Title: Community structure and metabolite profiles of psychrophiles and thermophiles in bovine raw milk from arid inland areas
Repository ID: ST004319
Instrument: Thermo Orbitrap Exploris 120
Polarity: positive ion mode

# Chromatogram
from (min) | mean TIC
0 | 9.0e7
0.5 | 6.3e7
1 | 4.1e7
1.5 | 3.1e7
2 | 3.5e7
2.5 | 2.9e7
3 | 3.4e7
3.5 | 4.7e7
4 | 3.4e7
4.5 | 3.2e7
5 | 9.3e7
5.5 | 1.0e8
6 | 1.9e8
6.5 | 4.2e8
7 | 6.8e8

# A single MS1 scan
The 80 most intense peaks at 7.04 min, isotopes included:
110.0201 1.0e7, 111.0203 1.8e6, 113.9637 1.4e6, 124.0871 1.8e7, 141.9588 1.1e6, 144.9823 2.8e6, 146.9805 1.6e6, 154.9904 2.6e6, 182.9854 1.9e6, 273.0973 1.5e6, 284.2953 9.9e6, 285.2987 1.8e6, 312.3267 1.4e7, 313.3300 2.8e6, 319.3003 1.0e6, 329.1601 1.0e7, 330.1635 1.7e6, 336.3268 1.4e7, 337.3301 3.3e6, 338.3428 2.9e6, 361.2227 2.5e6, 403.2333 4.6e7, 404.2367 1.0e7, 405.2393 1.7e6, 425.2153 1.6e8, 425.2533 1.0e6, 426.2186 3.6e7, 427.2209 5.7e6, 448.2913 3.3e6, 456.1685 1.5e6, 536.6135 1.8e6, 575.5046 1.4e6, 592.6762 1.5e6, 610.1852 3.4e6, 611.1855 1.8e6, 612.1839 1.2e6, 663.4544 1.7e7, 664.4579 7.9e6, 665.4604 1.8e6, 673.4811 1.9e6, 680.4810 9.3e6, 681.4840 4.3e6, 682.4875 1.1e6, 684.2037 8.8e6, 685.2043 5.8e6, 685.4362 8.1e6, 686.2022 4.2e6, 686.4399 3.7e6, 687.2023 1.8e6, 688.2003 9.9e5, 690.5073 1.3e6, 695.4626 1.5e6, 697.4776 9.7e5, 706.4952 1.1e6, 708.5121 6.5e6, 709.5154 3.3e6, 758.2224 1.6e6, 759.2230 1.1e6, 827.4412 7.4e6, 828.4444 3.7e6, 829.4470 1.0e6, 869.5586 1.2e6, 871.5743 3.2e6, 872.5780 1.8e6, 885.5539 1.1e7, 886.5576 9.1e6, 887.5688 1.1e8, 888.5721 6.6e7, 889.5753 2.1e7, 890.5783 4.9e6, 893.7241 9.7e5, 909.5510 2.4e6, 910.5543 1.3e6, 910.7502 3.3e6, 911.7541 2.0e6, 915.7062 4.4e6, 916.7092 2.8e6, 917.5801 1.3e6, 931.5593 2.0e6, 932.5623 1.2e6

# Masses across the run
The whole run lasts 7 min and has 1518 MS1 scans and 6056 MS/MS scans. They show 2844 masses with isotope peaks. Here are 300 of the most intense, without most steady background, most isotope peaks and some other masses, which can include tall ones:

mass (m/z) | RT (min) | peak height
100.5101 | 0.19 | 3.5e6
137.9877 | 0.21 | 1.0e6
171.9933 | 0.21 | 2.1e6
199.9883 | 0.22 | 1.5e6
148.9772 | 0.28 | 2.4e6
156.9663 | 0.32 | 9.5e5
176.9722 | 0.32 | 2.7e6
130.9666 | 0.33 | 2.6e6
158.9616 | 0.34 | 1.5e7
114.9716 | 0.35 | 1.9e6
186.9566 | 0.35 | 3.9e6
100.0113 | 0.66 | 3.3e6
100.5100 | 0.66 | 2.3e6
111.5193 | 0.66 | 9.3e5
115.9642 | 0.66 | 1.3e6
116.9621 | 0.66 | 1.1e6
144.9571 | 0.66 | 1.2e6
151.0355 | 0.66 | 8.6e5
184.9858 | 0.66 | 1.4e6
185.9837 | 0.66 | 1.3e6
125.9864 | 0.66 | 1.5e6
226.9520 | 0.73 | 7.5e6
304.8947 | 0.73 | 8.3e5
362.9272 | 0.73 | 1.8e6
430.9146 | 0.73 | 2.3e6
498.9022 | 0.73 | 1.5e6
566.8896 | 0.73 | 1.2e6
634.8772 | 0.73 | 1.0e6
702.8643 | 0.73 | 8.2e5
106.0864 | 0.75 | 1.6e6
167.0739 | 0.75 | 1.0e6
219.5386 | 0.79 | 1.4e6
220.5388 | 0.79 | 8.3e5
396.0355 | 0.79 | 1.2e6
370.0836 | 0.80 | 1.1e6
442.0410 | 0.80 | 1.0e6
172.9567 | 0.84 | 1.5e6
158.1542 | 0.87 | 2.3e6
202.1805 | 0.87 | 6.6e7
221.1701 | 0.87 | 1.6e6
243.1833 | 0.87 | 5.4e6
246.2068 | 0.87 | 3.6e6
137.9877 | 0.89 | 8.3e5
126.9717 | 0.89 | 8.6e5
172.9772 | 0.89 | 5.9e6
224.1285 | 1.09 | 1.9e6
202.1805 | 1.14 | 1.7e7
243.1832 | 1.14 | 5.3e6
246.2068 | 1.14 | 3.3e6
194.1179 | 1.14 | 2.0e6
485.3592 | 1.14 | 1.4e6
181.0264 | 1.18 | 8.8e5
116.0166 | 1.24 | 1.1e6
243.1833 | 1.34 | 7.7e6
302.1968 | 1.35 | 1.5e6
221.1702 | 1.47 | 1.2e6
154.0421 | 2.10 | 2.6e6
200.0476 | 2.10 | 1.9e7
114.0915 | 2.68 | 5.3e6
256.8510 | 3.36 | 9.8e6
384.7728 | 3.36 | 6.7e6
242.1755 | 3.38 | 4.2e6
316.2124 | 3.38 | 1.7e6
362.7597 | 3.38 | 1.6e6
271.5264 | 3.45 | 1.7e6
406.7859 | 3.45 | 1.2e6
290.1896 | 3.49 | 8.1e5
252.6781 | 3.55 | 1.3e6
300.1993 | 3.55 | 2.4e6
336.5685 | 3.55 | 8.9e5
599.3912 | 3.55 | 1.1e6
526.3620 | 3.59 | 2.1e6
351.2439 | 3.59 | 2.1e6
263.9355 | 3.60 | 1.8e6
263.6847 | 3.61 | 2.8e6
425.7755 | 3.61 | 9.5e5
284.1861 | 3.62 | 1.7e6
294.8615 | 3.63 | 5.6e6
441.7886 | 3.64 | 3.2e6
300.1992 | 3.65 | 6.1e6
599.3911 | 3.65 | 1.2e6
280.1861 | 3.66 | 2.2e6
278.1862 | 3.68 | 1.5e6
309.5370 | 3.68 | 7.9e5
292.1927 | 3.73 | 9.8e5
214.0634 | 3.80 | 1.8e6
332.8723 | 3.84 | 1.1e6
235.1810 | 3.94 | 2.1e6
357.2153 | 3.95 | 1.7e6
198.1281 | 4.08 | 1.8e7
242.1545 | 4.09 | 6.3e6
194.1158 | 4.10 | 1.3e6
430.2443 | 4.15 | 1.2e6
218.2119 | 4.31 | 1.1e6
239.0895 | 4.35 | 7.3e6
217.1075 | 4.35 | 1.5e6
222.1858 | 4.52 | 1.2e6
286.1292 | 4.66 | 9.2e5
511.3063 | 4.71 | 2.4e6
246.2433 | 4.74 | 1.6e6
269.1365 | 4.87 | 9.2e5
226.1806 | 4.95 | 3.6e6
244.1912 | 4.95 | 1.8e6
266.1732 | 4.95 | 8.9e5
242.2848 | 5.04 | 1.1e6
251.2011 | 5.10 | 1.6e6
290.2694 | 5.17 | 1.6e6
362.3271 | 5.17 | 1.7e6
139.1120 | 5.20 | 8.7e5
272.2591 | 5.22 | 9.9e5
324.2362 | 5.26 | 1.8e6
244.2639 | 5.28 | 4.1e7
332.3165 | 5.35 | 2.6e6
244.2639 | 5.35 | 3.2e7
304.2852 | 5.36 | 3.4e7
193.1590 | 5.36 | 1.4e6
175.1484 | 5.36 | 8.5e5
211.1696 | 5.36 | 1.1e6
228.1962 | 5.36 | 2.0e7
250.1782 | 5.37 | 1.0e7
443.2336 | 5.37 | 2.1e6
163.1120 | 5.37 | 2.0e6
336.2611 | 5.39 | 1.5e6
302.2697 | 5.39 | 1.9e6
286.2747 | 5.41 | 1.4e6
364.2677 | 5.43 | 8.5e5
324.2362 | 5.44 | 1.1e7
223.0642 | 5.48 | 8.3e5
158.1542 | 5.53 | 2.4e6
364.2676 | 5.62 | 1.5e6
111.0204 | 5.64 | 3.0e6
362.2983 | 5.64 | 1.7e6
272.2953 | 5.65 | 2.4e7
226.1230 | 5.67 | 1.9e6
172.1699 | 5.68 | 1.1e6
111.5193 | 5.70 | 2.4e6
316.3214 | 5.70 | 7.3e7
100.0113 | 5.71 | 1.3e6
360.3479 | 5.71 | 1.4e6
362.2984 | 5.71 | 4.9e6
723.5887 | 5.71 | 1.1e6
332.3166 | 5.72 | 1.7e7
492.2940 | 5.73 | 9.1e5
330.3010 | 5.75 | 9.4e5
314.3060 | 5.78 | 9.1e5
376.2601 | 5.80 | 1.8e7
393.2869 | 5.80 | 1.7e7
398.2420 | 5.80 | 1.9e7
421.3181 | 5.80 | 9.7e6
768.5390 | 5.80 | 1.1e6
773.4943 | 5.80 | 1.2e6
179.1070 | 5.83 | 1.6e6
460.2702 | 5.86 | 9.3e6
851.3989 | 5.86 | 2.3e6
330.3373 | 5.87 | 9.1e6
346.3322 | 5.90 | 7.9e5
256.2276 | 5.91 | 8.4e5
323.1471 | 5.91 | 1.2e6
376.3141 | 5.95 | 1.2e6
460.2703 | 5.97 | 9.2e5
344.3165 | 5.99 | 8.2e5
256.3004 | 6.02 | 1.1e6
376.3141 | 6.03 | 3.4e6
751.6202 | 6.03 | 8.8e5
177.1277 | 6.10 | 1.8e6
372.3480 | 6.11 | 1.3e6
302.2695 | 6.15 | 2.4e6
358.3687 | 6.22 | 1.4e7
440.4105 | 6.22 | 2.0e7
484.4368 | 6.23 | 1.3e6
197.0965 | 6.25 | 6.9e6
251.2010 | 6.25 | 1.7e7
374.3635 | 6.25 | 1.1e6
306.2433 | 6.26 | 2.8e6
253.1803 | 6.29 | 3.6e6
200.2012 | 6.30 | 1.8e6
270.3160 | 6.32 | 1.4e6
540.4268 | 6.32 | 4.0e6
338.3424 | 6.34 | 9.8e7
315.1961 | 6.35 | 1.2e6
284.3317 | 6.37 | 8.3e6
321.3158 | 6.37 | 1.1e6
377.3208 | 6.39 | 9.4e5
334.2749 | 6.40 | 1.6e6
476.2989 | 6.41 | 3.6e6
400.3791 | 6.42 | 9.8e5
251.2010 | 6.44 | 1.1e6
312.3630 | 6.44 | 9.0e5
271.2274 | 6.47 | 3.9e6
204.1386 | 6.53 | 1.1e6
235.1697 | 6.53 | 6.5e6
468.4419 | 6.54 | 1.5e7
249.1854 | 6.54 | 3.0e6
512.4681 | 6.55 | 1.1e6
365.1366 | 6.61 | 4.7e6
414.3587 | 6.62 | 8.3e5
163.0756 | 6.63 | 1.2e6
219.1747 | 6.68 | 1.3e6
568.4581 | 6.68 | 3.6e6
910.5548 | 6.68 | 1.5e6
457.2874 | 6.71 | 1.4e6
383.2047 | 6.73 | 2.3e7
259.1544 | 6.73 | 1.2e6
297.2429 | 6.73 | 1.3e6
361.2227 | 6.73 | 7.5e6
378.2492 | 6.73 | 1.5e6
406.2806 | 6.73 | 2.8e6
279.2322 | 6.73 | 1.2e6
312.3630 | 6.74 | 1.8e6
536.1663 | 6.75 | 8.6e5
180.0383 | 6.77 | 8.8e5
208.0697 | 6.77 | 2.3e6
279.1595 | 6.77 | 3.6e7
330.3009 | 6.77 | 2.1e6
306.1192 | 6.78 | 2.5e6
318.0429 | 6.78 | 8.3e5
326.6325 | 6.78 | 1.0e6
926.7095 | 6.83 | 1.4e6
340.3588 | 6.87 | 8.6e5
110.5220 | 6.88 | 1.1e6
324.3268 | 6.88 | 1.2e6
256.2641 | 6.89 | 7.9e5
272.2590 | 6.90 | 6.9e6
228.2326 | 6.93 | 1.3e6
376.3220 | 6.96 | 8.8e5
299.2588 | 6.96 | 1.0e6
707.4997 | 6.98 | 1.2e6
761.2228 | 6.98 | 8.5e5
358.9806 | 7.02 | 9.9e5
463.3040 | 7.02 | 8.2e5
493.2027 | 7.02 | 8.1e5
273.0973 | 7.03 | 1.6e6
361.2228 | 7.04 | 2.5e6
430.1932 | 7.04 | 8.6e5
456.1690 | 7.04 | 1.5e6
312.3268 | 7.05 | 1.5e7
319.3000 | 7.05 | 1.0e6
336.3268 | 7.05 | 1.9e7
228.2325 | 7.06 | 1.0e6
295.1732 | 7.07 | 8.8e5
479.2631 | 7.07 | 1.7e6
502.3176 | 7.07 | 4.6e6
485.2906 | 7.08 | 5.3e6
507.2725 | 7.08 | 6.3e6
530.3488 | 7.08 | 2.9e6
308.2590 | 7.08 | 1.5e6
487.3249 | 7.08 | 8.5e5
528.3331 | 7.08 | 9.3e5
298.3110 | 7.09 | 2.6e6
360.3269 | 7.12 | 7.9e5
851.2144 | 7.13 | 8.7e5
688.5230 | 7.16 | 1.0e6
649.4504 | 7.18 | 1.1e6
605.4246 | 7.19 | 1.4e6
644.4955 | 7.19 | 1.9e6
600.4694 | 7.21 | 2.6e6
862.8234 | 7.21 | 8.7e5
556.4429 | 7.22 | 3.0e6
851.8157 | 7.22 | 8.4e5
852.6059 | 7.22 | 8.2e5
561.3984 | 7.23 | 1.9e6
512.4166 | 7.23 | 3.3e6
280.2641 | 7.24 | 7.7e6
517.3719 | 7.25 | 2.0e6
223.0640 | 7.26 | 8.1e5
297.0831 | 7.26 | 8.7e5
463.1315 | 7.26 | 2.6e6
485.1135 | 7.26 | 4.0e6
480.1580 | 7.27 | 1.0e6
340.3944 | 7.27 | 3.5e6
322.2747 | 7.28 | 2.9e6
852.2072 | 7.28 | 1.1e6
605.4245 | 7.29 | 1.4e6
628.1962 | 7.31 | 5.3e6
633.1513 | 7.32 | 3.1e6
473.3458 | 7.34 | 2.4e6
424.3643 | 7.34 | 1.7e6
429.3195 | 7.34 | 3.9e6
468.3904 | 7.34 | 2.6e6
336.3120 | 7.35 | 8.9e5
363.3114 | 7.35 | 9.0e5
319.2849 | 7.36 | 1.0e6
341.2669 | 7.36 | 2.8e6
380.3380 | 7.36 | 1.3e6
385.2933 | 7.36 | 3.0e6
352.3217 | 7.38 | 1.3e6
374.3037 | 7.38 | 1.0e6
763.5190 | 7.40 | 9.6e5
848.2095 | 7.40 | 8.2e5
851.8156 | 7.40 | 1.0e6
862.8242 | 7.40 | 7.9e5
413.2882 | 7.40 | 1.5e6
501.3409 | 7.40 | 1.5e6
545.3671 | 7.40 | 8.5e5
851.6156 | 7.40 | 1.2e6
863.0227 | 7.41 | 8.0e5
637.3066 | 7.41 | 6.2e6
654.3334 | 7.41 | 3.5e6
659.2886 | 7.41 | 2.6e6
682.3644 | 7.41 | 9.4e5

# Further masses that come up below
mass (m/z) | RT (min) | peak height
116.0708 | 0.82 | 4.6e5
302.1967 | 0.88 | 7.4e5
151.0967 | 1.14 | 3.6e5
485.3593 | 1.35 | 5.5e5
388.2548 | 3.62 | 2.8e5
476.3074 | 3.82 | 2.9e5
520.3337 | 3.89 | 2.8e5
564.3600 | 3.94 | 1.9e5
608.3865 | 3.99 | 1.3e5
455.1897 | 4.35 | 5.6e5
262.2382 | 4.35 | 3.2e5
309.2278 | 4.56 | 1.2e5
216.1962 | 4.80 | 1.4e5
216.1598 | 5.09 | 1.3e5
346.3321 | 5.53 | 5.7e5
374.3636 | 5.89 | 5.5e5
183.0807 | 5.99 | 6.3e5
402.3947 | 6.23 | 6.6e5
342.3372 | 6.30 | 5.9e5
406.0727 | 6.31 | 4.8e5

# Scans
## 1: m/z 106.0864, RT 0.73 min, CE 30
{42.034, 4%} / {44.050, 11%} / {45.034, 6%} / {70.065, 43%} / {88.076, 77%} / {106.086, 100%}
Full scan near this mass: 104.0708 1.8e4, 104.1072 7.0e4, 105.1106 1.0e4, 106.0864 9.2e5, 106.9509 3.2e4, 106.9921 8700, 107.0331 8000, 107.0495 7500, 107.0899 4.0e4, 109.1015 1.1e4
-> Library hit: Diethanolamine; C4H11NO2; [M+H]+; OCCNCCO. Stereochemistry is not determined.
Fragment ions:
- 42.034: C2H4N+
- 44.050: C2H6N+
- 45.034: C2H5O+
- 70.065: C4H8N+
- 88.076: C4H10NO+
- 106.086: C4H12NO2+ (precursor)

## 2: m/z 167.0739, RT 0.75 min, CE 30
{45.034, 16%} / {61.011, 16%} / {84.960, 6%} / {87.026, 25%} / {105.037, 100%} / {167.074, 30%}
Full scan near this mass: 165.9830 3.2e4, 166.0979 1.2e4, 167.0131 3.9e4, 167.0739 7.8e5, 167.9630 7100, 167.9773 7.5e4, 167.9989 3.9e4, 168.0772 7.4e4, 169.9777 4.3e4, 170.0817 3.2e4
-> Tentatively 2-[2-(2-hydroxyethylsulfanyl)ethoxy]ethanol, OCCOCCSCCO (C6H14O3S, [M+H]+).
Possible structures for C6H14O3S [M+H]+ (probability):
- 2-[2-(2-hydroxyethylsulfanyl)ethoxy]ethanol, OCCOCCSCCO 0.70
- none of these 0.30
Fragment ions:
- 45.034: C2H5O+
- 61.011: C2H5S+
- 87.026: C4H7S+
- 105.037: C4H9OS+
- 167.074: C6H15O3S+ (precursor)

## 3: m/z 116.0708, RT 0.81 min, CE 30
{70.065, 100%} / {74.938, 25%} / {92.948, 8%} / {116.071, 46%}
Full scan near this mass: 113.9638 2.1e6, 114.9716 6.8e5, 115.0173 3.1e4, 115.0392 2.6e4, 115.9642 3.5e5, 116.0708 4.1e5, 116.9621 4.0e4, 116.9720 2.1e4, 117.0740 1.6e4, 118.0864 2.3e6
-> C5H9NO2, seen as [M+H]+; assigned to Proline, O=C(O)C1CCCN1. Class: Carboxylic acids and derivatives.
Possible structures for C5H9NO2 [M+H]+ (probability):
- Proline, O=C(O)C1CCCN1 0.95
- none of these 0.05
Fragment ions:
- 70.065: C4H8N+ pyrrolinium (proline/pyrrolidine immonium)
- 116.071: C5H10NO2+ (precursor)

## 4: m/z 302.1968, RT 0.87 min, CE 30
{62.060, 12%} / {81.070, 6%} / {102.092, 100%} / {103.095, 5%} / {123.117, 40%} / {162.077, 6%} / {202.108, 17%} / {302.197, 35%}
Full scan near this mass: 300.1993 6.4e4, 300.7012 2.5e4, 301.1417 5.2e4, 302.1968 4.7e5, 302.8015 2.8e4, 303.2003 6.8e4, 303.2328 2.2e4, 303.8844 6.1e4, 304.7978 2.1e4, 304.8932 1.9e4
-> Tentatively CC1(C)CC(OC(=O)CCC(=O)O)CC(C)(C)N1CCO or a related isomer (C15H27NO5, [M+H]+).
Fragment ions:
- 62.060: C2H8NO+
- 81.070: C6H9+
- 102.092: C5H12NO+
- 123.117: C9H15+
- 162.077: C6H12NO4+
- 202.108: C9H16NO4+
- 302.197: C15H28NO5+ (precursor)

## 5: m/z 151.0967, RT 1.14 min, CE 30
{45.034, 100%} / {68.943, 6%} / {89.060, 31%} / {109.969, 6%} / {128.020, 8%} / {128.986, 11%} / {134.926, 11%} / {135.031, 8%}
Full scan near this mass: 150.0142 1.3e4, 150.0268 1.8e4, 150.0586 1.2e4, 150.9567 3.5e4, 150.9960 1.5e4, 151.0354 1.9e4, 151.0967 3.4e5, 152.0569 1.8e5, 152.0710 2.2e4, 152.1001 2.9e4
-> Likely Triethylene glycol, OCCOCCOCCO (C6H14O4, [M+H]+). Class: Organooxygen compounds.
Possible structures for C6H14O4 [M+H]+ (probability):
- Triethylene glycol, OCCOCCOCCO 0.78
- none of these 0.22
Fragment ions:
- 45.034: C2H5O+
- 89.060: C4H9O2+ (piece *CCOCCO)

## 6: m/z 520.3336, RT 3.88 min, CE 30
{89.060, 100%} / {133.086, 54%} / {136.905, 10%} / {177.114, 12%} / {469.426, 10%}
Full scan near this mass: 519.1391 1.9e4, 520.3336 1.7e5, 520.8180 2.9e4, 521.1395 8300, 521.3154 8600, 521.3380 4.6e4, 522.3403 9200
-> Likely undecaethylene glycol, OCCOCCOCCOCCOCCOCCOCCOCCOCCOCCOCCO (C22H46O12, [M+NH4]+).
Possible structures for C22H46O12 [M+NH4]+ (probability):
- undecaethylene glycol, OCCOCCOCCOCCOCCOCCOCCOCCOCCOCCOCCO 0.89
- CCOC(O)COCCOCCOCCOCCOCCOCCOCCOCCOCCO 0.03
- none of these 0.08
Fragment ions:
- 89.060: C4H9O2+ (piece *CCOCCO)
- 133.086: C6H13O3+ (piece *CCOCCOCCO)

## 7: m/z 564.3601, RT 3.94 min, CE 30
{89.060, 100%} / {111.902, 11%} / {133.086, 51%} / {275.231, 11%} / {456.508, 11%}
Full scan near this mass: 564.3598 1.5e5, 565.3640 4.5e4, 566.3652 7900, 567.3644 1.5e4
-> Likely dodecaethylene glycol, OCCOCCOCCOCCOCCOCCOCCOCCOCCOCCOCCOCCO (C24H50O13, [M+NH4]+). Class: Organooxygen compounds.
Possible structures for C24H50O13 [M+NH4]+ (probability):
- dodecaethylene glycol, OCCOCCOCCOCCOCCOCCOCCOCCOCCOCCOCCOCCO 0.83
- none of these 0.17
Fragment ions:
- 89.060: C4H9O2+ (piece *CCOCCO)
- 133.086: C6H13O3+ (piece *CCOCCOCCO)

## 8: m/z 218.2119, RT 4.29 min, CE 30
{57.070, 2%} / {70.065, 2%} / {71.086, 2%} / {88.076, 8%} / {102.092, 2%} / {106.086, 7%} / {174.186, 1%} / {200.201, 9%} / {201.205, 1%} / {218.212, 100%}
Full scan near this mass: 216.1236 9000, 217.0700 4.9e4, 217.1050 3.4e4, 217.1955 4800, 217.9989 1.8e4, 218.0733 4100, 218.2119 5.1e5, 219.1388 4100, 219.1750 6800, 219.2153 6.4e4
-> Tentatively 2-[2-hydroxyethyl(octyl)amino]ethanol, CCCCCCCCN(CCO)CCO (C12H27NO2, [M+H]+). Class: Organonitrogen compounds.
Possible structures (probability):
- 2-[2-hydroxyethyl(octyl)amino]ethanol, CCCCCCCCN(CCO)CCO as [M+H]+ 0.59
- Dodecanoic acid, CCCCCCCCCCCC(=O)O as [M+NH4]+ 0.07
- none of these 0.34
Fragment ions:
- 57.070: C4H9+
- 70.065: C4H8N+
- 71.086: C5H11+
- 88.076: C4H10NO+
- 102.092: C5H12NO+
- 106.086: C4H12NO2+
- 174.186: C10H24NO+
- 200.201: C12H26NO+
- 218.212: C12H28NO2+ (precursor)

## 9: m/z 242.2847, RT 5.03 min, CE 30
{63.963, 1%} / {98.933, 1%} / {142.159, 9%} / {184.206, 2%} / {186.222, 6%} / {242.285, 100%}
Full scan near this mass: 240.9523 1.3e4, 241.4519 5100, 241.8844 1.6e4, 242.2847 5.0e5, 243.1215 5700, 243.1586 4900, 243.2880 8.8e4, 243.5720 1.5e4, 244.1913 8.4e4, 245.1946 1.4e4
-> C16H36N, seen as [M]+; assigned to Tetrabutylammonium, CCCC[N+](CCCC)(CCCC)CCCC. Class: Organonitrogen compounds.
Possible structures for C16H36N [M]+ (probability):
- Tetrabutylammonium, CCCC[N+](CCCC)(CCCC)CCCC 0.95
- none of these 0.05
Fragment ions:
- 142.159: C9H20N+
- 184.206: C12H26N+
- 186.222: C12H28N+
- 242.285: C16H36N+ (precursor)

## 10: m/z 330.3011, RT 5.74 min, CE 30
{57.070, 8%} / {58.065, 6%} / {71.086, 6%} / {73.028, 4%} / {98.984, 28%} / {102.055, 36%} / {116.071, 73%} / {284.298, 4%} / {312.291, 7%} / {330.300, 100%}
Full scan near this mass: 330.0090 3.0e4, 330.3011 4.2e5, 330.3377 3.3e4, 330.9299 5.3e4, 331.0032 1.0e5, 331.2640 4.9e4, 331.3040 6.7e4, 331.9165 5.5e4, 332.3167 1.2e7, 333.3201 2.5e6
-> Tentatively CCCCCCCCCCCCCCCNC(C(=O)O)C(C)O or a related isomer (C19H39NO3, [M+H]+).
Fragment ions:
- 57.070: C4H9+
- 58.065: C3H8N+
- 71.086: C5H11+
- 73.028: C3H5O2+
- 102.055: C4H8NO2+
- 116.071: C5H10NO2+
- 312.291: C19H38NO2+
- 330.300: C19H40NO3+ (precursor)

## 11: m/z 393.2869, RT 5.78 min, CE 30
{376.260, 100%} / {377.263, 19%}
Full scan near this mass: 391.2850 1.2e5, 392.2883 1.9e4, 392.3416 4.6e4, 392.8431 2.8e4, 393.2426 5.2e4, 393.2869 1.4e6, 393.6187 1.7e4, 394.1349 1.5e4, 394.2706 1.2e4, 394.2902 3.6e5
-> Tentatively CC(C)(C)C(=O)Nc1cc(NC(=O)C(C)(C)C)cc(NC(=O)C(C)(C)C)c1 (C21H33N3O3, [M+NH4]+). Another ion of the same compound would help confirm this.
Fragment ions:
- 376.260: C21H34N3O3+

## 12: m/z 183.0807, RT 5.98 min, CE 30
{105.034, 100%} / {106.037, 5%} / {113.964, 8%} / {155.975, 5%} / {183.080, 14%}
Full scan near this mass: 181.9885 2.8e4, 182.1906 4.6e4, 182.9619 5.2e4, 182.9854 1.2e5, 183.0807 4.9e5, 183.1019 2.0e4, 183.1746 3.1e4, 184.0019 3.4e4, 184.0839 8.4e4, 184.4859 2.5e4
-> C13H10O, seen as [M+H]+; assigned to Benzophenone, O=C(c1ccccc1)c1ccccc1. Class: Benzene and substituted derivatives.
Possible structures for C13H10O [M+H]+ (probability):
- Benzophenone, O=C(c1ccccc1)c1ccccc1 0.93
- none of these 0.07
Fragment ions:
- 105.034: C7H5O+ benzoyl
- 183.080: C13H11O+ (precursor)

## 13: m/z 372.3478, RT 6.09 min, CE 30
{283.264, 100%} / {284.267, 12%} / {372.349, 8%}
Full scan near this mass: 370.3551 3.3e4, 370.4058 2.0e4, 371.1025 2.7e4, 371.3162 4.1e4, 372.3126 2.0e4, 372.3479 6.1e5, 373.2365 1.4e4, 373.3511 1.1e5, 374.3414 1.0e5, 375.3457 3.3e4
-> Likely 2-hexadecanoyloxyethyl-(2-hydroxyethyl)-dimethylazanium, CCCCCCCCCCCCCCCC(=O)OCC[N+](C)(C)CCO or a close isomer (C22H46NO3, [M]+).
Fragment ions:
- 283.264: C18H35O2+
- 372.349: C22H46NO3+ (precursor)

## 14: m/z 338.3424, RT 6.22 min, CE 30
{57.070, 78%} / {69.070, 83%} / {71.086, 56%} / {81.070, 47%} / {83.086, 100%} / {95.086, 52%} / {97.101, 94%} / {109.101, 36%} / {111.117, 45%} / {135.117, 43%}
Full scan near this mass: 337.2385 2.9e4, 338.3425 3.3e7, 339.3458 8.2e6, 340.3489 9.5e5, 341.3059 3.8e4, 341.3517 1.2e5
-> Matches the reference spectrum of FA 22:1 amide: C22H43NO, ion [M+H]+. Double-bond position and branching are not determined. Compound class: fatty acid amide.
Fragment ions:
- 57.070: C4H9+
- 69.070: C5H9+
- 71.086: C5H11+
- 81.070: C6H9+
- 83.086: C6H11+
- 95.086: C7H11+
- 97.101: C7H13+
- 109.101: C8H13+
- 111.117: C8H15+
- 135.117: C10H15+

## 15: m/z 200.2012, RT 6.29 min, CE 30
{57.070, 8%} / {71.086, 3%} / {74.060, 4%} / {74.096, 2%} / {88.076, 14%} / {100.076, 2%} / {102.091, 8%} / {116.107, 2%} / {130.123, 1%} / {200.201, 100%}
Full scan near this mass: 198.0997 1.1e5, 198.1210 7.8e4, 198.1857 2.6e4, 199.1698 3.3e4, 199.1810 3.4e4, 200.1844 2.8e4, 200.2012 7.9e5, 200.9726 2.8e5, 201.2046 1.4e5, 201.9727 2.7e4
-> Likely Dodecanamide, CCCCCCCCCCCC(N)=O or a close isomer (C12H25NO, [M+H]+). Class: Fatty Acyls.
Fragment ions:
- 57.070: C4H9+
- 71.086: C5H11+
- 74.060: C3H8NO+
- 74.096: C4H12N+
- 88.076: C4H10NO+
- 100.076: C5H10NO+
- 102.091: C5H12NO+
- 116.107: C6H14NO+
- 130.123: C7H16NO+
- 200.201: C12H26NO+ (precursor)

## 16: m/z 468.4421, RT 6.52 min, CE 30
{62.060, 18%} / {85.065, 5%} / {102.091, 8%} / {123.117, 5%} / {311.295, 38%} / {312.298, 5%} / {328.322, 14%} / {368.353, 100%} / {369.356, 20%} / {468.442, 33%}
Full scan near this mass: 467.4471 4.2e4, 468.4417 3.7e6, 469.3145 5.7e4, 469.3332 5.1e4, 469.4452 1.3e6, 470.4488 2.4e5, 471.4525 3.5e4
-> Likely CCCCCCCCCCCCCCCCCC(=O)OCCN1C(C)(C)CC(O)CC1(C)C or a close isomer (C29H57NO3, [M+H]+). Class: Fatty Acyls.
Fragment ions:
- 62.060: C2H8NO+
- 85.065: C5H9O+
- 102.091: C5H12NO+
- 123.117: C9H15+
- 311.295: C20H39O2+
- 328.322: C20H42NO2+
- 368.353: C23H46NO2+
- 468.442: C29H58NO3+ (precursor)

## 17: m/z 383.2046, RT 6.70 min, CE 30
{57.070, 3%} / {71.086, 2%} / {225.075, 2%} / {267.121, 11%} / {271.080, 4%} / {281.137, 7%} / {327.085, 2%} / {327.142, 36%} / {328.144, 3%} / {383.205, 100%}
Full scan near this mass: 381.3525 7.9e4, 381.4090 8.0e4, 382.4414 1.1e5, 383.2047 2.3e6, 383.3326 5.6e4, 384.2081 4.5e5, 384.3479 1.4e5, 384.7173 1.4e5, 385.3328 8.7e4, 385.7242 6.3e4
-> Likely Tributyl citrate, CCCCOC(=O)CC(O)(CC(=O)OCCCC)C(=O)OCCCC (C18H32O7, [M+Na]+). Class: Carboxylic acids and derivatives.
Possible structures for C18H32O7 [M+Na]+ (probability):
- Tributyl citrate, CCCCOC(=O)CC(O)(CC(=O)OCCCC)C(=O)OCCCC 0.88
- tris(2-methylpropyl) 2-hydroxypropane-1,2,3-tricarboxylate, CC(C)COC(=O)CC(O)(CC(=O)OCC(C)C)C(=O)OCC(C)C 0.06
- none of these 0.06
Fragment ions:
- 57.070: C4H9+ (piece *CCCC)
- 71.086: C5H11+
- 267.121: C12H20NaO5+
- 271.080: C10H16NaO7+
- 281.137: C13H22NaO5+
- 327.142: C14H24NaO7+
- 383.205: C18H32NaO7+ (precursor)

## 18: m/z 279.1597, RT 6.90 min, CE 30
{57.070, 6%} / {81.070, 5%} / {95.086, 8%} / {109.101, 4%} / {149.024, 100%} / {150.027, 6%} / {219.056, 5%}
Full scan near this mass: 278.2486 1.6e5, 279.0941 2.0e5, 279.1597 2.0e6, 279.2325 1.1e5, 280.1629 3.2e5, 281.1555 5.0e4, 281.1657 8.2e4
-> Level 2: Dibutyl phthalate | C16H22O4 | [M+H]+ | CCCCOC(=O)c1ccccc1C(=O)OCCCC The isomer Diisobutyl phthalate (CC(C)COC(=O)c1ccccc1C(=O)OCC(C)C) fits about as well. (Benzenoids / Benzene and substituted derivatives).
Fragment ions:
- 57.070: C4H9+
- 81.070: C6H9+
- 95.086: C7H11+
- 109.101: C8H13+
- 149.024: C8H5O3+

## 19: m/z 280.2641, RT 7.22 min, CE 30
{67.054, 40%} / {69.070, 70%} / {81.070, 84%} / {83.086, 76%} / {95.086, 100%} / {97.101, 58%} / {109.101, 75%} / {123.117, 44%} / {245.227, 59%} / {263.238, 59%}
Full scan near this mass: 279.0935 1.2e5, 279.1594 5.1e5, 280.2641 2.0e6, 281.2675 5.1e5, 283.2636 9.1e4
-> A weak lead: FA 18:2 amide, C18H33NO, [M+H]+.
Fragment ions:
- 67.054: C5H7+
- 69.070: C5H9+
- 81.070: C6H9+
- 83.086: C6H11+
- 95.086: C7H11+
- 97.101: C7H13+
- 109.101: C8H13+
- 123.117: C9H15+
- 245.227: C18H29+
- 263.238: C18H31O+

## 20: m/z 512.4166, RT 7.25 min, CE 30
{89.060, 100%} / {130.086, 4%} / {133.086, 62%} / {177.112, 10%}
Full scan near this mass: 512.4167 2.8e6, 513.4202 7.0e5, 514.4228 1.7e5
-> Tentatively Dodecylheptaglycol, CCCCCCCCCCCCOCCOCCOCCOCCOCCOCCOCCO or a related isomer (C26H54O8, [M+NH4]+). Class: Organooxygen compounds.
Fragment ions:
- 89.060: C4H9O2+
- 133.086: C6H13O3+
- 177.112: C8H17O4+

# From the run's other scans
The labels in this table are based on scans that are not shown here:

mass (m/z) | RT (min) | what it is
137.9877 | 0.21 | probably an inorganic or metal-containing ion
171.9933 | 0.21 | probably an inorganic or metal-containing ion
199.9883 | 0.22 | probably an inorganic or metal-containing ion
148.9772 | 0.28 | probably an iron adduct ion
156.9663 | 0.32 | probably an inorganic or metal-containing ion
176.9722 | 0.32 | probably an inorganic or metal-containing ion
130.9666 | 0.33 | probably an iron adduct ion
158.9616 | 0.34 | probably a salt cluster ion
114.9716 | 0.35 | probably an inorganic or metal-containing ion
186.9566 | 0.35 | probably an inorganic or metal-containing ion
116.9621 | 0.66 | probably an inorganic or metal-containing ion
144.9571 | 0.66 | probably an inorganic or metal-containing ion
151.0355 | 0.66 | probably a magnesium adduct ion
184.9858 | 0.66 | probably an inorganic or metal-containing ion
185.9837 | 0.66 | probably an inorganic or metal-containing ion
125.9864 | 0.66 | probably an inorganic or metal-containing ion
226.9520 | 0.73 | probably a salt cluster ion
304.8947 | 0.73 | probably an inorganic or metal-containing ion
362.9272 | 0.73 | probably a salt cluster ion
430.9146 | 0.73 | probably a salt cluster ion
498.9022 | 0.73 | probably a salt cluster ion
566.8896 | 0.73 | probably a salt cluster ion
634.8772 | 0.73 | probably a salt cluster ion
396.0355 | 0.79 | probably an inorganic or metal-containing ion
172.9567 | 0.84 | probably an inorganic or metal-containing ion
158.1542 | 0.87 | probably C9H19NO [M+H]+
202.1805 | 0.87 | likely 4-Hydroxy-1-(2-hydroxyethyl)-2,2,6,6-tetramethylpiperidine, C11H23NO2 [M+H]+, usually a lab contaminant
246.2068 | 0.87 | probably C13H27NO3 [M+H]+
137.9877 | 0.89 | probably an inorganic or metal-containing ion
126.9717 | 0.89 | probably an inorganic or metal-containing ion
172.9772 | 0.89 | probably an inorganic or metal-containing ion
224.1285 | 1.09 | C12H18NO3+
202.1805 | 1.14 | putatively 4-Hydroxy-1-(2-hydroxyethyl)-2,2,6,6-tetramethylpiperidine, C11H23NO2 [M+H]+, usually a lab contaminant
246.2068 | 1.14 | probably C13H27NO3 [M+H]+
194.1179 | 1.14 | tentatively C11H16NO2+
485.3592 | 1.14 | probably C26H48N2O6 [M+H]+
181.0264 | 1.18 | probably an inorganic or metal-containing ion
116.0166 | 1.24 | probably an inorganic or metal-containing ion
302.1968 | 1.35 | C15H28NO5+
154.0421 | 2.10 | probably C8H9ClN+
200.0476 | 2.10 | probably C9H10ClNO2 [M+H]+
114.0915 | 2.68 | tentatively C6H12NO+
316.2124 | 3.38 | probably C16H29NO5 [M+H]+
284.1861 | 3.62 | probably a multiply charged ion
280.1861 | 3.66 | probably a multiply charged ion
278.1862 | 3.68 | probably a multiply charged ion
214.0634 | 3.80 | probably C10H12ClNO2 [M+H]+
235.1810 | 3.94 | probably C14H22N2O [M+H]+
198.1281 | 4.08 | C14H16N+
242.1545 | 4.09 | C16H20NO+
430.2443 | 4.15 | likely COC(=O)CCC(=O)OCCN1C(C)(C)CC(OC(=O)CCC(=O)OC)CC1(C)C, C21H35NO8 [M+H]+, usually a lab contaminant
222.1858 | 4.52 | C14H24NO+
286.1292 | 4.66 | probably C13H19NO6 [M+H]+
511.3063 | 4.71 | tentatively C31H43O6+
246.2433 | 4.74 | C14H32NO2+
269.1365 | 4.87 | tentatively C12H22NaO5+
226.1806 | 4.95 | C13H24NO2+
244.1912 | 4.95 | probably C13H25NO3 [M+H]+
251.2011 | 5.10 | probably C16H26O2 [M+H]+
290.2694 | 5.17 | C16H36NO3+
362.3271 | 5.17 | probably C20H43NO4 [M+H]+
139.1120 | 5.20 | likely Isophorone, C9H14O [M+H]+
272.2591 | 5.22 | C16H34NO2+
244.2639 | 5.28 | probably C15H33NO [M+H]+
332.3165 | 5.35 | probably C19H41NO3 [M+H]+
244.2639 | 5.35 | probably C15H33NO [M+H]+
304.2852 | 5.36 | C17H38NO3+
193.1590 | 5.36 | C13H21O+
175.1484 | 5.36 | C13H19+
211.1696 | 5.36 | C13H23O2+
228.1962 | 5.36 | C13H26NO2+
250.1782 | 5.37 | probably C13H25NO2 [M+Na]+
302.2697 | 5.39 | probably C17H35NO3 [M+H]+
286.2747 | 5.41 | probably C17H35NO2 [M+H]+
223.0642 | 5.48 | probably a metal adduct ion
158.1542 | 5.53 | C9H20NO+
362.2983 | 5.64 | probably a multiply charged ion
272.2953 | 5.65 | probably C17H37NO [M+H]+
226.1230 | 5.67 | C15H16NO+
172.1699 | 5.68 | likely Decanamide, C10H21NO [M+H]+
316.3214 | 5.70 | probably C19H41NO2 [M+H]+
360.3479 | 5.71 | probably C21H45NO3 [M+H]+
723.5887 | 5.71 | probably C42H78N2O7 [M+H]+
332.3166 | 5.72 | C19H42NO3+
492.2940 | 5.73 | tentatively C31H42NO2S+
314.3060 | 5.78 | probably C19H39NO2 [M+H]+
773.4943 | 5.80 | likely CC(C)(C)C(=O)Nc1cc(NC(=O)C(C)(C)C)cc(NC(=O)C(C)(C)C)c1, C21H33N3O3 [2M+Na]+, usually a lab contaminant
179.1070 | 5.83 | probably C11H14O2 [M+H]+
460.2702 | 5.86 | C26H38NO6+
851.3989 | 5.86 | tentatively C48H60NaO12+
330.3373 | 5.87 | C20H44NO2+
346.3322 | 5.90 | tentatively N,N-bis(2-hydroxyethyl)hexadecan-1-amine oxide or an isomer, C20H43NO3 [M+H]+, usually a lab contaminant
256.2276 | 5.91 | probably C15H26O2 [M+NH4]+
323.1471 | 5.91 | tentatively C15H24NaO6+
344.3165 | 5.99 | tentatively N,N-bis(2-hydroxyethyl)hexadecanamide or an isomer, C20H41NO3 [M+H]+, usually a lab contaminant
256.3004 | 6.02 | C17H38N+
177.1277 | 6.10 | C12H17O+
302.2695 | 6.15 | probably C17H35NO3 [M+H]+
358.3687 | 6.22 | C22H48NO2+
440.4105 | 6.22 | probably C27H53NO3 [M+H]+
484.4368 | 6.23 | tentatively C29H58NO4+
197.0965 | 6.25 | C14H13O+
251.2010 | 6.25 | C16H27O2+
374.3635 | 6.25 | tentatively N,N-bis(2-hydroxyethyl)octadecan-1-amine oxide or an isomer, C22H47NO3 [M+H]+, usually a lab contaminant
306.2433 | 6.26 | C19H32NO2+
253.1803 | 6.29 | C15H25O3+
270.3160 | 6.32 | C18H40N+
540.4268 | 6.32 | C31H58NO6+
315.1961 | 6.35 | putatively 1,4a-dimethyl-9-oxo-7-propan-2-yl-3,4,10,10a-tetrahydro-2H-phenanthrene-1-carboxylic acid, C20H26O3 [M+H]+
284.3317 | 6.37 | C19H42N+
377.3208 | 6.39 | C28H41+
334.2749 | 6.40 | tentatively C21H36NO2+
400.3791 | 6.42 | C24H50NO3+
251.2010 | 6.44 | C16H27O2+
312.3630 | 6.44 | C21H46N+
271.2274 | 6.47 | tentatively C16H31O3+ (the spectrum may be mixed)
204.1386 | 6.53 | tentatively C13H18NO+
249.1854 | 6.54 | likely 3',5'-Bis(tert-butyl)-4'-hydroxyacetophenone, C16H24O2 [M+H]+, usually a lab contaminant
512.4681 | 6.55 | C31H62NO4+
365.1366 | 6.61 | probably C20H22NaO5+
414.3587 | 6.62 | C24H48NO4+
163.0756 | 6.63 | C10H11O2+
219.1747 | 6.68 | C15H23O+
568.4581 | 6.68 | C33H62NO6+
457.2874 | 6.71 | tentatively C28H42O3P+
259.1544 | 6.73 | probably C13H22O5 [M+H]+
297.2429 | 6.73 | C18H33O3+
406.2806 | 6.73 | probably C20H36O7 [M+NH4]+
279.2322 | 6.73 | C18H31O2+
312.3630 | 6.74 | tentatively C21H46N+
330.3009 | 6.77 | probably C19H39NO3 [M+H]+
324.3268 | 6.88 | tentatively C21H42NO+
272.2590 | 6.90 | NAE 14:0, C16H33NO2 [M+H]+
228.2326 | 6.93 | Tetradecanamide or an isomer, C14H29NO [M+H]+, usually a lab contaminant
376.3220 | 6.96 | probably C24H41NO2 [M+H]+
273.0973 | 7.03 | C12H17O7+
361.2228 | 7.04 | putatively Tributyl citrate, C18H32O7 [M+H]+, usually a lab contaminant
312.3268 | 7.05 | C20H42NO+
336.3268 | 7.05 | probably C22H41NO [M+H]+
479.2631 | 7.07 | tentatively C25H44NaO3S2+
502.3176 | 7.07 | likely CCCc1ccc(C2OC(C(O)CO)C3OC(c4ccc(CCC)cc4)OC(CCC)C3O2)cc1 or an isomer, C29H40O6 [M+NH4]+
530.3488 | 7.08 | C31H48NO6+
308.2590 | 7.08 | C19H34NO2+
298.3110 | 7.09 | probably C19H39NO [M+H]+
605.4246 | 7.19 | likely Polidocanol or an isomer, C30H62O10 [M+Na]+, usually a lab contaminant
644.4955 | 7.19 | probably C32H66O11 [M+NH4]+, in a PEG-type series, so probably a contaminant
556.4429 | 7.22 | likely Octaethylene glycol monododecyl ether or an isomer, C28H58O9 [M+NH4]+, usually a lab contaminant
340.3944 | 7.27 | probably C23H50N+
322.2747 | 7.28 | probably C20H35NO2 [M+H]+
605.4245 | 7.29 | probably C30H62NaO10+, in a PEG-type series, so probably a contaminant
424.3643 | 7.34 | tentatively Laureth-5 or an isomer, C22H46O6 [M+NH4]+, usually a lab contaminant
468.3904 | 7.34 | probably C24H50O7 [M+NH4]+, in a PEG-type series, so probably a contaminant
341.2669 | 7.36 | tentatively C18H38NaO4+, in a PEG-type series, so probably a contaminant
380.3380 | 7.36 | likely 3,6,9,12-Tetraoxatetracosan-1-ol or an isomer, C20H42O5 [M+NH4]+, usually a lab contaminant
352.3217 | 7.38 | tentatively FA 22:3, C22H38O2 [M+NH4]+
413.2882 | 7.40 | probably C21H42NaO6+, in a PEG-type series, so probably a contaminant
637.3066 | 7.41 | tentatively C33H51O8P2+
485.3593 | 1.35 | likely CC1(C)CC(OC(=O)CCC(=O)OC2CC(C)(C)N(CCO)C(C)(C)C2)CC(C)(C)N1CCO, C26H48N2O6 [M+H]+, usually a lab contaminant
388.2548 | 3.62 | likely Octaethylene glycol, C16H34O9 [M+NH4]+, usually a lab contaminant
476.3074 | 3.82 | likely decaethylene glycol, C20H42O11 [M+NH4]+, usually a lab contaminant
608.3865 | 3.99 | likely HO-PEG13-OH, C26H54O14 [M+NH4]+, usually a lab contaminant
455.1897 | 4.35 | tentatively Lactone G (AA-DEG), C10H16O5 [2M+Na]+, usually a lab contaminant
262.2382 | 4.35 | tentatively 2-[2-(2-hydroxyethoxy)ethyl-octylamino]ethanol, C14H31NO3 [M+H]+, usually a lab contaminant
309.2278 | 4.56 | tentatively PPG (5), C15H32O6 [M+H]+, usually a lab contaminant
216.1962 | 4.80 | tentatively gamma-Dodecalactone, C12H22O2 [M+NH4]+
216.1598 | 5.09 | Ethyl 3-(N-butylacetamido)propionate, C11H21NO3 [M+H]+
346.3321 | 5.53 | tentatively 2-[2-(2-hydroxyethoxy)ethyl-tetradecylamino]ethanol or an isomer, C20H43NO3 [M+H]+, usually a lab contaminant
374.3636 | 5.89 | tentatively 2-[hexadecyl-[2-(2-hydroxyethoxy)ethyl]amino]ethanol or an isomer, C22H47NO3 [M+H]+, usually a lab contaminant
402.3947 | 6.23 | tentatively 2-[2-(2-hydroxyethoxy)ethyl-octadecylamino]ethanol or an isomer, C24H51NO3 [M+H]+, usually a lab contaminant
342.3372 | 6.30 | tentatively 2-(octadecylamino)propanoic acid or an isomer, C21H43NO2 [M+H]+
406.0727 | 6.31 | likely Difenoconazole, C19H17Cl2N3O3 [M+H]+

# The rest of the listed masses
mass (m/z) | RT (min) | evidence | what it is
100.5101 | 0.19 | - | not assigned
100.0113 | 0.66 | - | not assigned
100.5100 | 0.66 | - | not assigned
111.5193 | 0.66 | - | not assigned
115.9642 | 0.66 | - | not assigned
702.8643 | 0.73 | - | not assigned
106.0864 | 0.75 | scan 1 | putatively Diethanolamine, C4H11NO2 [M+H]+, usually a lab contaminant
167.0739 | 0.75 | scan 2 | tentatively 2-[2-(2-hydroxyethylsulfanyl)ethoxy]ethanol, C6H14O3S [M+H]+, usually a lab contaminant
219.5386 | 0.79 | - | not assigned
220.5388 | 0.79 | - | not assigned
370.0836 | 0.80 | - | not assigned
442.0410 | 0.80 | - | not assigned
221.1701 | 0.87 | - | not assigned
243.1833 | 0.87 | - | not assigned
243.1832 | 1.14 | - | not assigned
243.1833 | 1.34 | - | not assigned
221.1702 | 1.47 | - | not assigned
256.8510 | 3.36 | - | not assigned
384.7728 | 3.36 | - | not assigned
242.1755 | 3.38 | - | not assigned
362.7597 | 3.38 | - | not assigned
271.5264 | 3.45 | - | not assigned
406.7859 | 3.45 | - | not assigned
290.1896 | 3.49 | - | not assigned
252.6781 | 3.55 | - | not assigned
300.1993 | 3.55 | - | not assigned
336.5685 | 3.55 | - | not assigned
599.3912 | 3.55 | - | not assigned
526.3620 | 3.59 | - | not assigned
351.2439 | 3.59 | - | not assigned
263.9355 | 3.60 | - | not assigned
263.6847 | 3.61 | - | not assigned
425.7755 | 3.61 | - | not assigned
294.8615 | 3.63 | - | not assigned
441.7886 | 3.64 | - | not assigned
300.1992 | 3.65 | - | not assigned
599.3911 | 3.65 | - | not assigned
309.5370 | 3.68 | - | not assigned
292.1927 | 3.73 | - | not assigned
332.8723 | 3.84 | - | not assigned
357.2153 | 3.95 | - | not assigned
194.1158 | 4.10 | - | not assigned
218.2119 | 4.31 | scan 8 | tentatively 2-[2-hydroxyethyl(octyl)amino]ethanol, C12H27NO2 [M+H]+, usually a lab contaminant
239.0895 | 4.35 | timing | probably [M+Na]+ of the molecule that gives 455.1897 (tentatively Lactone G (AA-DEG)), usually a lab contaminant
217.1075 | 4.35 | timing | probably [M+H]+ of the molecule that gives 455.1897 (tentatively Lactone G (AA-DEG)), usually a lab contaminant
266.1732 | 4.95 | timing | probably [M+Na]+ of the molecule that gives 244.1912 (C13H25NO3)
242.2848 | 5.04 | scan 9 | Tetrabutylammonium, C16H36N [M]+, usually a lab contaminant
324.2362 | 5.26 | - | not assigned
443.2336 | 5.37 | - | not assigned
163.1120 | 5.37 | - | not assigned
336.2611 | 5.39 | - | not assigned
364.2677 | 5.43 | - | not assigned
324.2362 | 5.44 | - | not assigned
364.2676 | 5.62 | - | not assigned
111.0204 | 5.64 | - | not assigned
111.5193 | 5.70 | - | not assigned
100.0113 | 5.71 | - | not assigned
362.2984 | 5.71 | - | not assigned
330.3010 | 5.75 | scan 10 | tentatively CCCCCCCCCCCCCCCNC(C(=O)O)C(C)O or an isomer, C19H39NO3 [M+H]+
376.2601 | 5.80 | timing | probably [M+H]+ of the molecule that gives 773.4943 (C21H33N3O3), usually a lab contaminant
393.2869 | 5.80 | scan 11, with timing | probably [M+NH4]+ of the molecule that gives 773.4943 (C21H33N3O3), usually a lab contaminant
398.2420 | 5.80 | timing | probably [M+Na]+ of the molecule that gives 773.4943 (C21H33N3O3), usually a lab contaminant
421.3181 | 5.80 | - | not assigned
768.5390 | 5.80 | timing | probably [2M+NH4]+ of the molecule that gives 773.4943 (C21H33N3O3), usually a lab contaminant
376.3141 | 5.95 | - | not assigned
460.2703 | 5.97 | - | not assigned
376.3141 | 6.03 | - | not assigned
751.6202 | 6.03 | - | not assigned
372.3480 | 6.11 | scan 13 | likely 2-hexadecanoyloxyethyl-(2-hydroxyethyl)-dimethylazanium or an isomer, C22H46NO3 [M]+
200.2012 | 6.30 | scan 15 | likely Dodecanamide or an isomer, C12H25NO [M+H]+, usually a lab contaminant
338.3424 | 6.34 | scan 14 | putatively FA 22:1 amide, C22H43NO [M+H]+, usually a lab contaminant
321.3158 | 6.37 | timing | probably [M+H-NH3]+ of the molecule that gives 338.3424 (putatively FA 22:1 amide), usually a lab contaminant
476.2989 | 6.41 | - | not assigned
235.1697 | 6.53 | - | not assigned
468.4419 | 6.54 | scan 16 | likely CCCCCCCCCCCCCCCCCC(=O)OCCN1C(C)(C)CC(O)CC1(C)C or an isomer, C29H57NO3 [M+H]+, usually a lab contaminant
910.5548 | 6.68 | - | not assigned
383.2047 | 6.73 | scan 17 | likely Tributyl citrate, C18H32O7 [M+Na]+, usually a lab contaminant
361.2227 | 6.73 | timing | probably [M+H]+ of the molecule that gives 383.2047 (likely Tributyl citrate), usually a lab contaminant
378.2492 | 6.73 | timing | probably [M+NH4]+ of the molecule that gives 383.2047 (likely Tributyl citrate), usually a lab contaminant
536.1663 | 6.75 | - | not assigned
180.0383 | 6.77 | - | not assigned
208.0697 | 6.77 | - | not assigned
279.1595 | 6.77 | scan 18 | putatively Dibutyl phthalate or an isomer, C16H22O4 [M+H]+, usually a lab contaminant
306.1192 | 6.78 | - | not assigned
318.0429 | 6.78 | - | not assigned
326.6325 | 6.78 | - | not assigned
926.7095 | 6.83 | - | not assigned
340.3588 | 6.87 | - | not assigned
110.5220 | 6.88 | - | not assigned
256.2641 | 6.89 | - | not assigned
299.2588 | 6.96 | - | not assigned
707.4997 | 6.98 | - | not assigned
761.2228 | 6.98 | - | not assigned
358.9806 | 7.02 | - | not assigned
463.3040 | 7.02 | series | probably a PEG-type polymer or detergent, in a series 44.026 Da apart in neutral mass
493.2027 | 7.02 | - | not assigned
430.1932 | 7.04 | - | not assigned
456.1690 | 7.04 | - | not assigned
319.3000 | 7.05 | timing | probably [M+H-NH3]+ of the molecule that gives 336.3268 (C22H41NO)
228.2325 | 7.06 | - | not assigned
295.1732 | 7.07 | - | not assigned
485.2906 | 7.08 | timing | probably [M+H]+ of the molecule that gives 502.3176 (C29H40O6)
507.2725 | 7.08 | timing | probably [M+Na]+ of the molecule that gives 502.3176 (C29H40O6)
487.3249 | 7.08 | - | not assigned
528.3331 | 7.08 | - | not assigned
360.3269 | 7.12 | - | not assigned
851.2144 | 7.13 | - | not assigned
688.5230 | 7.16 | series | probably a PEG-type polymer or detergent, in a series 44.026 Da apart in neutral mass
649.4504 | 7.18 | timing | probably [M+Na]+ of the molecule that gives 644.4955 (C32H66O11), in a PEG-type series, so probably a contaminant
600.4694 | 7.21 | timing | probably [M+NH4]+ of the molecule that gives 605.4246 (likely Polidocanol or an isomer), usually a lab contaminant
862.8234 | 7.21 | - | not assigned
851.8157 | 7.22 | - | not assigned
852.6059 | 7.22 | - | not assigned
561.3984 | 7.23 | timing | probably [M+Na]+ of the molecule that gives 556.4429 (likely Octaethylene glycol monododecyl ether or an isomer), usually a lab contaminant
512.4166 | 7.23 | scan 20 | tentatively Dodecylheptaglycol or an isomer, C26H54O8 [M+NH4]+, usually a lab contaminant
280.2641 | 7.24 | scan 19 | tentatively FA 18:2 amide, C18H33NO [M+H]+
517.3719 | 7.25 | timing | probably [M+Na]+ of the molecule that gives 512.4166 (tentatively Dodecylheptaglycol or an isomer), usually a lab contaminant
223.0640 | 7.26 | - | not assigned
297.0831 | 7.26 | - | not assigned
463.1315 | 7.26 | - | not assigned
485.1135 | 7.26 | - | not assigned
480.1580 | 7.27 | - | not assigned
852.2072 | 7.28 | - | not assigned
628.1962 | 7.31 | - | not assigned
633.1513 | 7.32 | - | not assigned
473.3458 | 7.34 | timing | probably [M+Na]+ of the molecule that gives 468.3904 (C24H50O7), in a PEG-type series, so probably a contaminant
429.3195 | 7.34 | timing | probably [M+Na]+ of the molecule that gives 424.3643 (tentatively Laureth-5 or an isomer), usually a lab contaminant
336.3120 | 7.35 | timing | probably [M+NH4]+ of the molecule that gives 341.2669 (tentatively C18H38O4), in a PEG-type series, so probably a contaminant
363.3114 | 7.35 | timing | probably [M+H]+ of the molecule that gives 380.3380 (likely 3,6,9,12-Tetraoxatetracosan-1-ol or an isomer), usually a lab contaminant
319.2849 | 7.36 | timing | probably [M+H]+ of the molecule that gives 341.2669 (tentatively C18H38O4), in a PEG-type series, so probably a contaminant
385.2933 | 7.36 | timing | probably [M+Na]+ of the molecule that gives 380.3380 (likely 3,6,9,12-Tetraoxatetracosan-1-ol or an isomer), usually a lab contaminant
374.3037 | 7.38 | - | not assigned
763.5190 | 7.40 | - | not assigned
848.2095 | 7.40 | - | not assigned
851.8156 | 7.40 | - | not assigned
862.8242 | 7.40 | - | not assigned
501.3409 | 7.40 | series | probably a PEG-type polymer or detergent, in a series 44.026 Da apart in neutral mass
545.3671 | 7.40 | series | probably a PEG-type polymer or detergent, in a series 44.026 Da apart in neutral mass
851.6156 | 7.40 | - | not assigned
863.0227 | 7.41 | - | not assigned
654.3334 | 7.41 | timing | probably [M+NH4]+ of the molecule that gives 637.3066 (tentatively C33H50O8P2)
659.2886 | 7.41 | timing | probably [M+Na]+ of the molecule that gives 637.3066 (tentatively C33H50O8P2)
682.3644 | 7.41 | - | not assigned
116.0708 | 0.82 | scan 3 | Proline, C5H9NO2 [M+H]+
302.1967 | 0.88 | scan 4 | tentatively CC1(C)CC(OC(=O)CCC(=O)O)CC(C)(C)N1CCO or an isomer, C15H27NO5 [M+H]+, usually a lab contaminant
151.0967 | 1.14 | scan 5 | likely Triethylene glycol, C6H14O4 [M+H]+, usually a lab contaminant
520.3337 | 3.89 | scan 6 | likely undecaethylene glycol, C22H46O12 [M+NH4]+, usually a lab contaminant
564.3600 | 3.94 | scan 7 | likely dodecaethylene glycol, C24H50O13 [M+NH4]+, usually a lab contaminant
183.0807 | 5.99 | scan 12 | Benzophenone, C13H10O [M+H]+, usually a lab contaminant

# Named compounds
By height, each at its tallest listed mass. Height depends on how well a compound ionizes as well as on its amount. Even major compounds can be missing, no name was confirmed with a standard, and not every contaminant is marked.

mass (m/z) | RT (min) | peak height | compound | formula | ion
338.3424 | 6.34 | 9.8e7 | putatively FA 22:1 amide, usually a lab contaminant | C22H43NO | [M+H]+
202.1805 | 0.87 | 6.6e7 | likely 4-Hydroxy-1-(2-hydroxyethyl)-2,2,6,6-tetramethylpiperidine, usually a lab contaminant | C11H23NO2 | [M+H]+
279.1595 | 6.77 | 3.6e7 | putatively Dibutyl phthalate or an isomer, usually a lab contaminant | C16H22O4 | [M+H]+
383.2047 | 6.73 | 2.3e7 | likely Tributyl citrate, usually a lab contaminant | C18H32O7 | [M+Na]+
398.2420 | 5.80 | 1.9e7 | likely CC(C)(C)C(=O)Nc1cc(NC(=O)C(C)(C)C)cc(NC(=O)C(C)(C)C)c1, usually a lab contaminant | C21H33N3O3 | probably [M+Na]+
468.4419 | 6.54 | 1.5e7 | likely CCCCCCCCCCCCCCCCCC(=O)OCCN1C(C)(C)CC(O)CC1(C)C or an isomer, usually a lab contaminant | C29H57NO3 | [M+H]+
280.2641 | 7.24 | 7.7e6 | tentatively FA 18:2 amide | C18H33NO | [M+H]+
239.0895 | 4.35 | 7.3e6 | tentatively Lactone G (AA-DEG), usually a lab contaminant | C10H16O5 | probably [M+Na]+
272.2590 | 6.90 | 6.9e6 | NAE 14:0 | C16H33NO2 | [M+H]+
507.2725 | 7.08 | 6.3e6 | likely CCCc1ccc(C2OC(C(O)CO)C3OC(c4ccc(CCC)cc4)OC(CCC)C3O2)cc1 or an isomer | C29H40O6 | probably [M+Na]+
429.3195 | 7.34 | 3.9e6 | tentatively Laureth-5 or an isomer, usually a lab contaminant | C22H46O6 | probably [M+Na]+
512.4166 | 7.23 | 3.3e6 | tentatively Dodecylheptaglycol or an isomer, usually a lab contaminant | C26H54O8 | [M+NH4]+
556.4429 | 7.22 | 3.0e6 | likely Octaethylene glycol monododecyl ether or an isomer, usually a lab contaminant | C28H58O9 | [M+NH4]+
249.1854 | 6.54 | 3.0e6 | likely 3',5'-Bis(tert-butyl)-4'-hydroxyacetophenone, usually a lab contaminant | C16H24O2 | [M+H]+
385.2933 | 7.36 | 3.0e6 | likely 3,6,9,12-Tetraoxatetracosan-1-ol or an isomer, usually a lab contaminant | C20H42O5 | probably [M+Na]+
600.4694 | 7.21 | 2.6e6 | likely Polidocanol or an isomer, usually a lab contaminant | C30H62O10 | probably [M+NH4]+
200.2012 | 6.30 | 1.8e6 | likely Dodecanamide or an isomer, usually a lab contaminant | C12H25NO | [M+H]+
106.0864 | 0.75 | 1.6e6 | putatively Diethanolamine, usually a lab contaminant | C4H11NO2 | [M+H]+
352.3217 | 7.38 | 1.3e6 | tentatively FA 22:3 | C22H38O2 | [M+NH4]+
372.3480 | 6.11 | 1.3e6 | likely 2-hexadecanoyloxyethyl-(2-hydroxyethyl)-dimethylazanium or an isomer | C22H46NO3 | [M]+
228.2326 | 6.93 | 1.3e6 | Tetradecanamide or an isomer, usually a lab contaminant | C14H29NO | [M+H]+
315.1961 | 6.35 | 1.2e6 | putatively 1,4a-dimethyl-9-oxo-7-propan-2-yl-3,4,10,10a-tetrahydro-2H-phenanthrene-1-carboxylic acid | C20H26O3 | [M+H]+
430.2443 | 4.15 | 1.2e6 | likely COC(=O)CCC(=O)OCCN1C(C)(C)CC(OC(=O)CCC(=O)OC)CC1(C)C, usually a lab contaminant | C21H35NO8 | [M+H]+
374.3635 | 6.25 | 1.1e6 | tentatively N,N-bis(2-hydroxyethyl)octadecan-1-amine oxide or an isomer, usually a lab contaminant | C22H47NO3 | [M+H]+
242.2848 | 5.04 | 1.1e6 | Tetrabutylammonium, usually a lab contaminant | C16H36N | [M]+
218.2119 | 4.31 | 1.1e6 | tentatively 2-[2-hydroxyethyl(octyl)amino]ethanol, usually a lab contaminant | C12H27NO2 | [M+H]+
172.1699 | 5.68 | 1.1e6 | likely Decanamide | C10H21NO | [M+H]+
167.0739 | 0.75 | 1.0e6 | tentatively 2-[2-(2-hydroxyethylsulfanyl)ethoxy]ethanol, usually a lab contaminant | C6H14O3S | [M+H]+
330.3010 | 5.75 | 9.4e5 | tentatively CCCCCCCCCCCCCCCNC(C(=O)O)C(C)O or an isomer | C19H39NO3 | [M+H]+
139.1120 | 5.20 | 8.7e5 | likely Isophorone | C9H14O | [M+H]+
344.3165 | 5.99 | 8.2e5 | tentatively N,N-bis(2-hydroxyethyl)hexadecanamide or an isomer, usually a lab contaminant | C20H41NO3 | [M+H]+
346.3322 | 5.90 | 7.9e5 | tentatively N,N-bis(2-hydroxyethyl)hexadecan-1-amine oxide or an isomer, usually a lab contaminant | C20H43NO3 | [M+H]+
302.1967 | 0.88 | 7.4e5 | tentatively CC1(C)CC(OC(=O)CCC(=O)O)CC(C)(C)N1CCO or an isomer, usually a lab contaminant | C15H27NO5 | [M+H]+
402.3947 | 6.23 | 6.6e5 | tentatively 2-[2-(2-hydroxyethoxy)ethyl-octadecylamino]ethanol or an isomer, usually a lab contaminant | C24H51NO3 | [M+H]+
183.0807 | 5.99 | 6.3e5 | Benzophenone, usually a lab contaminant | C13H10O | [M+H]+
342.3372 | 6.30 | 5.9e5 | tentatively 2-(octadecylamino)propanoic acid or an isomer | C21H43NO2 | [M+H]+
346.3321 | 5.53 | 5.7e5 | tentatively 2-[2-(2-hydroxyethoxy)ethyl-tetradecylamino]ethanol or an isomer, usually a lab contaminant | C20H43NO3 | [M+H]+
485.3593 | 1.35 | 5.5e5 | likely CC1(C)CC(OC(=O)CCC(=O)OC2CC(C)(C)N(CCO)C(C)(C)C2)CC(C)(C)N1CCO, usually a lab contaminant | C26H48N2O6 | [M+H]+
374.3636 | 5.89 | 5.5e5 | tentatively 2-[hexadecyl-[2-(2-hydroxyethoxy)ethyl]amino]ethanol or an isomer, usually a lab contaminant | C22H47NO3 | [M+H]+
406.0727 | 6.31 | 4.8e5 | likely Difenoconazole | C19H17Cl2N3O3 | [M+H]+
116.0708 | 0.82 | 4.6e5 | Proline | C5H9NO2 | [M+H]+
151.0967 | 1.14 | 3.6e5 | likely Triethylene glycol, usually a lab contaminant | C6H14O4 | [M+H]+
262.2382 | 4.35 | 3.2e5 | tentatively 2-[2-(2-hydroxyethoxy)ethyl-octylamino]ethanol, usually a lab contaminant | C14H31NO3 | [M+H]+
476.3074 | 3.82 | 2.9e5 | likely decaethylene glycol, usually a lab contaminant | C20H42O11 | [M+NH4]+
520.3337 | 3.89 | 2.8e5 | likely undecaethylene glycol, usually a lab contaminant | C22H46O12 | [M+NH4]+
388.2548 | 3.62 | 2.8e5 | likely Octaethylene glycol, usually a lab contaminant | C16H34O9 | [M+NH4]+
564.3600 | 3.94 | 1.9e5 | likely dodecaethylene glycol, usually a lab contaminant | C24H50O13 | [M+NH4]+
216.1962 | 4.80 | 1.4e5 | tentatively gamma-Dodecalactone | C12H22O2 | [M+NH4]+
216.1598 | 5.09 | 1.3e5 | Ethyl 3-(N-butylacetamido)propionate | C11H21NO3 | [M+H]+
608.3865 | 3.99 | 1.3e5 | likely HO-PEG13-OH, usually a lab contaminant | C26H54O14 | [M+NH4]+
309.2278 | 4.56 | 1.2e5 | tentatively PPG (5), usually a lab contaminant | C15H32O6 | [M+H]+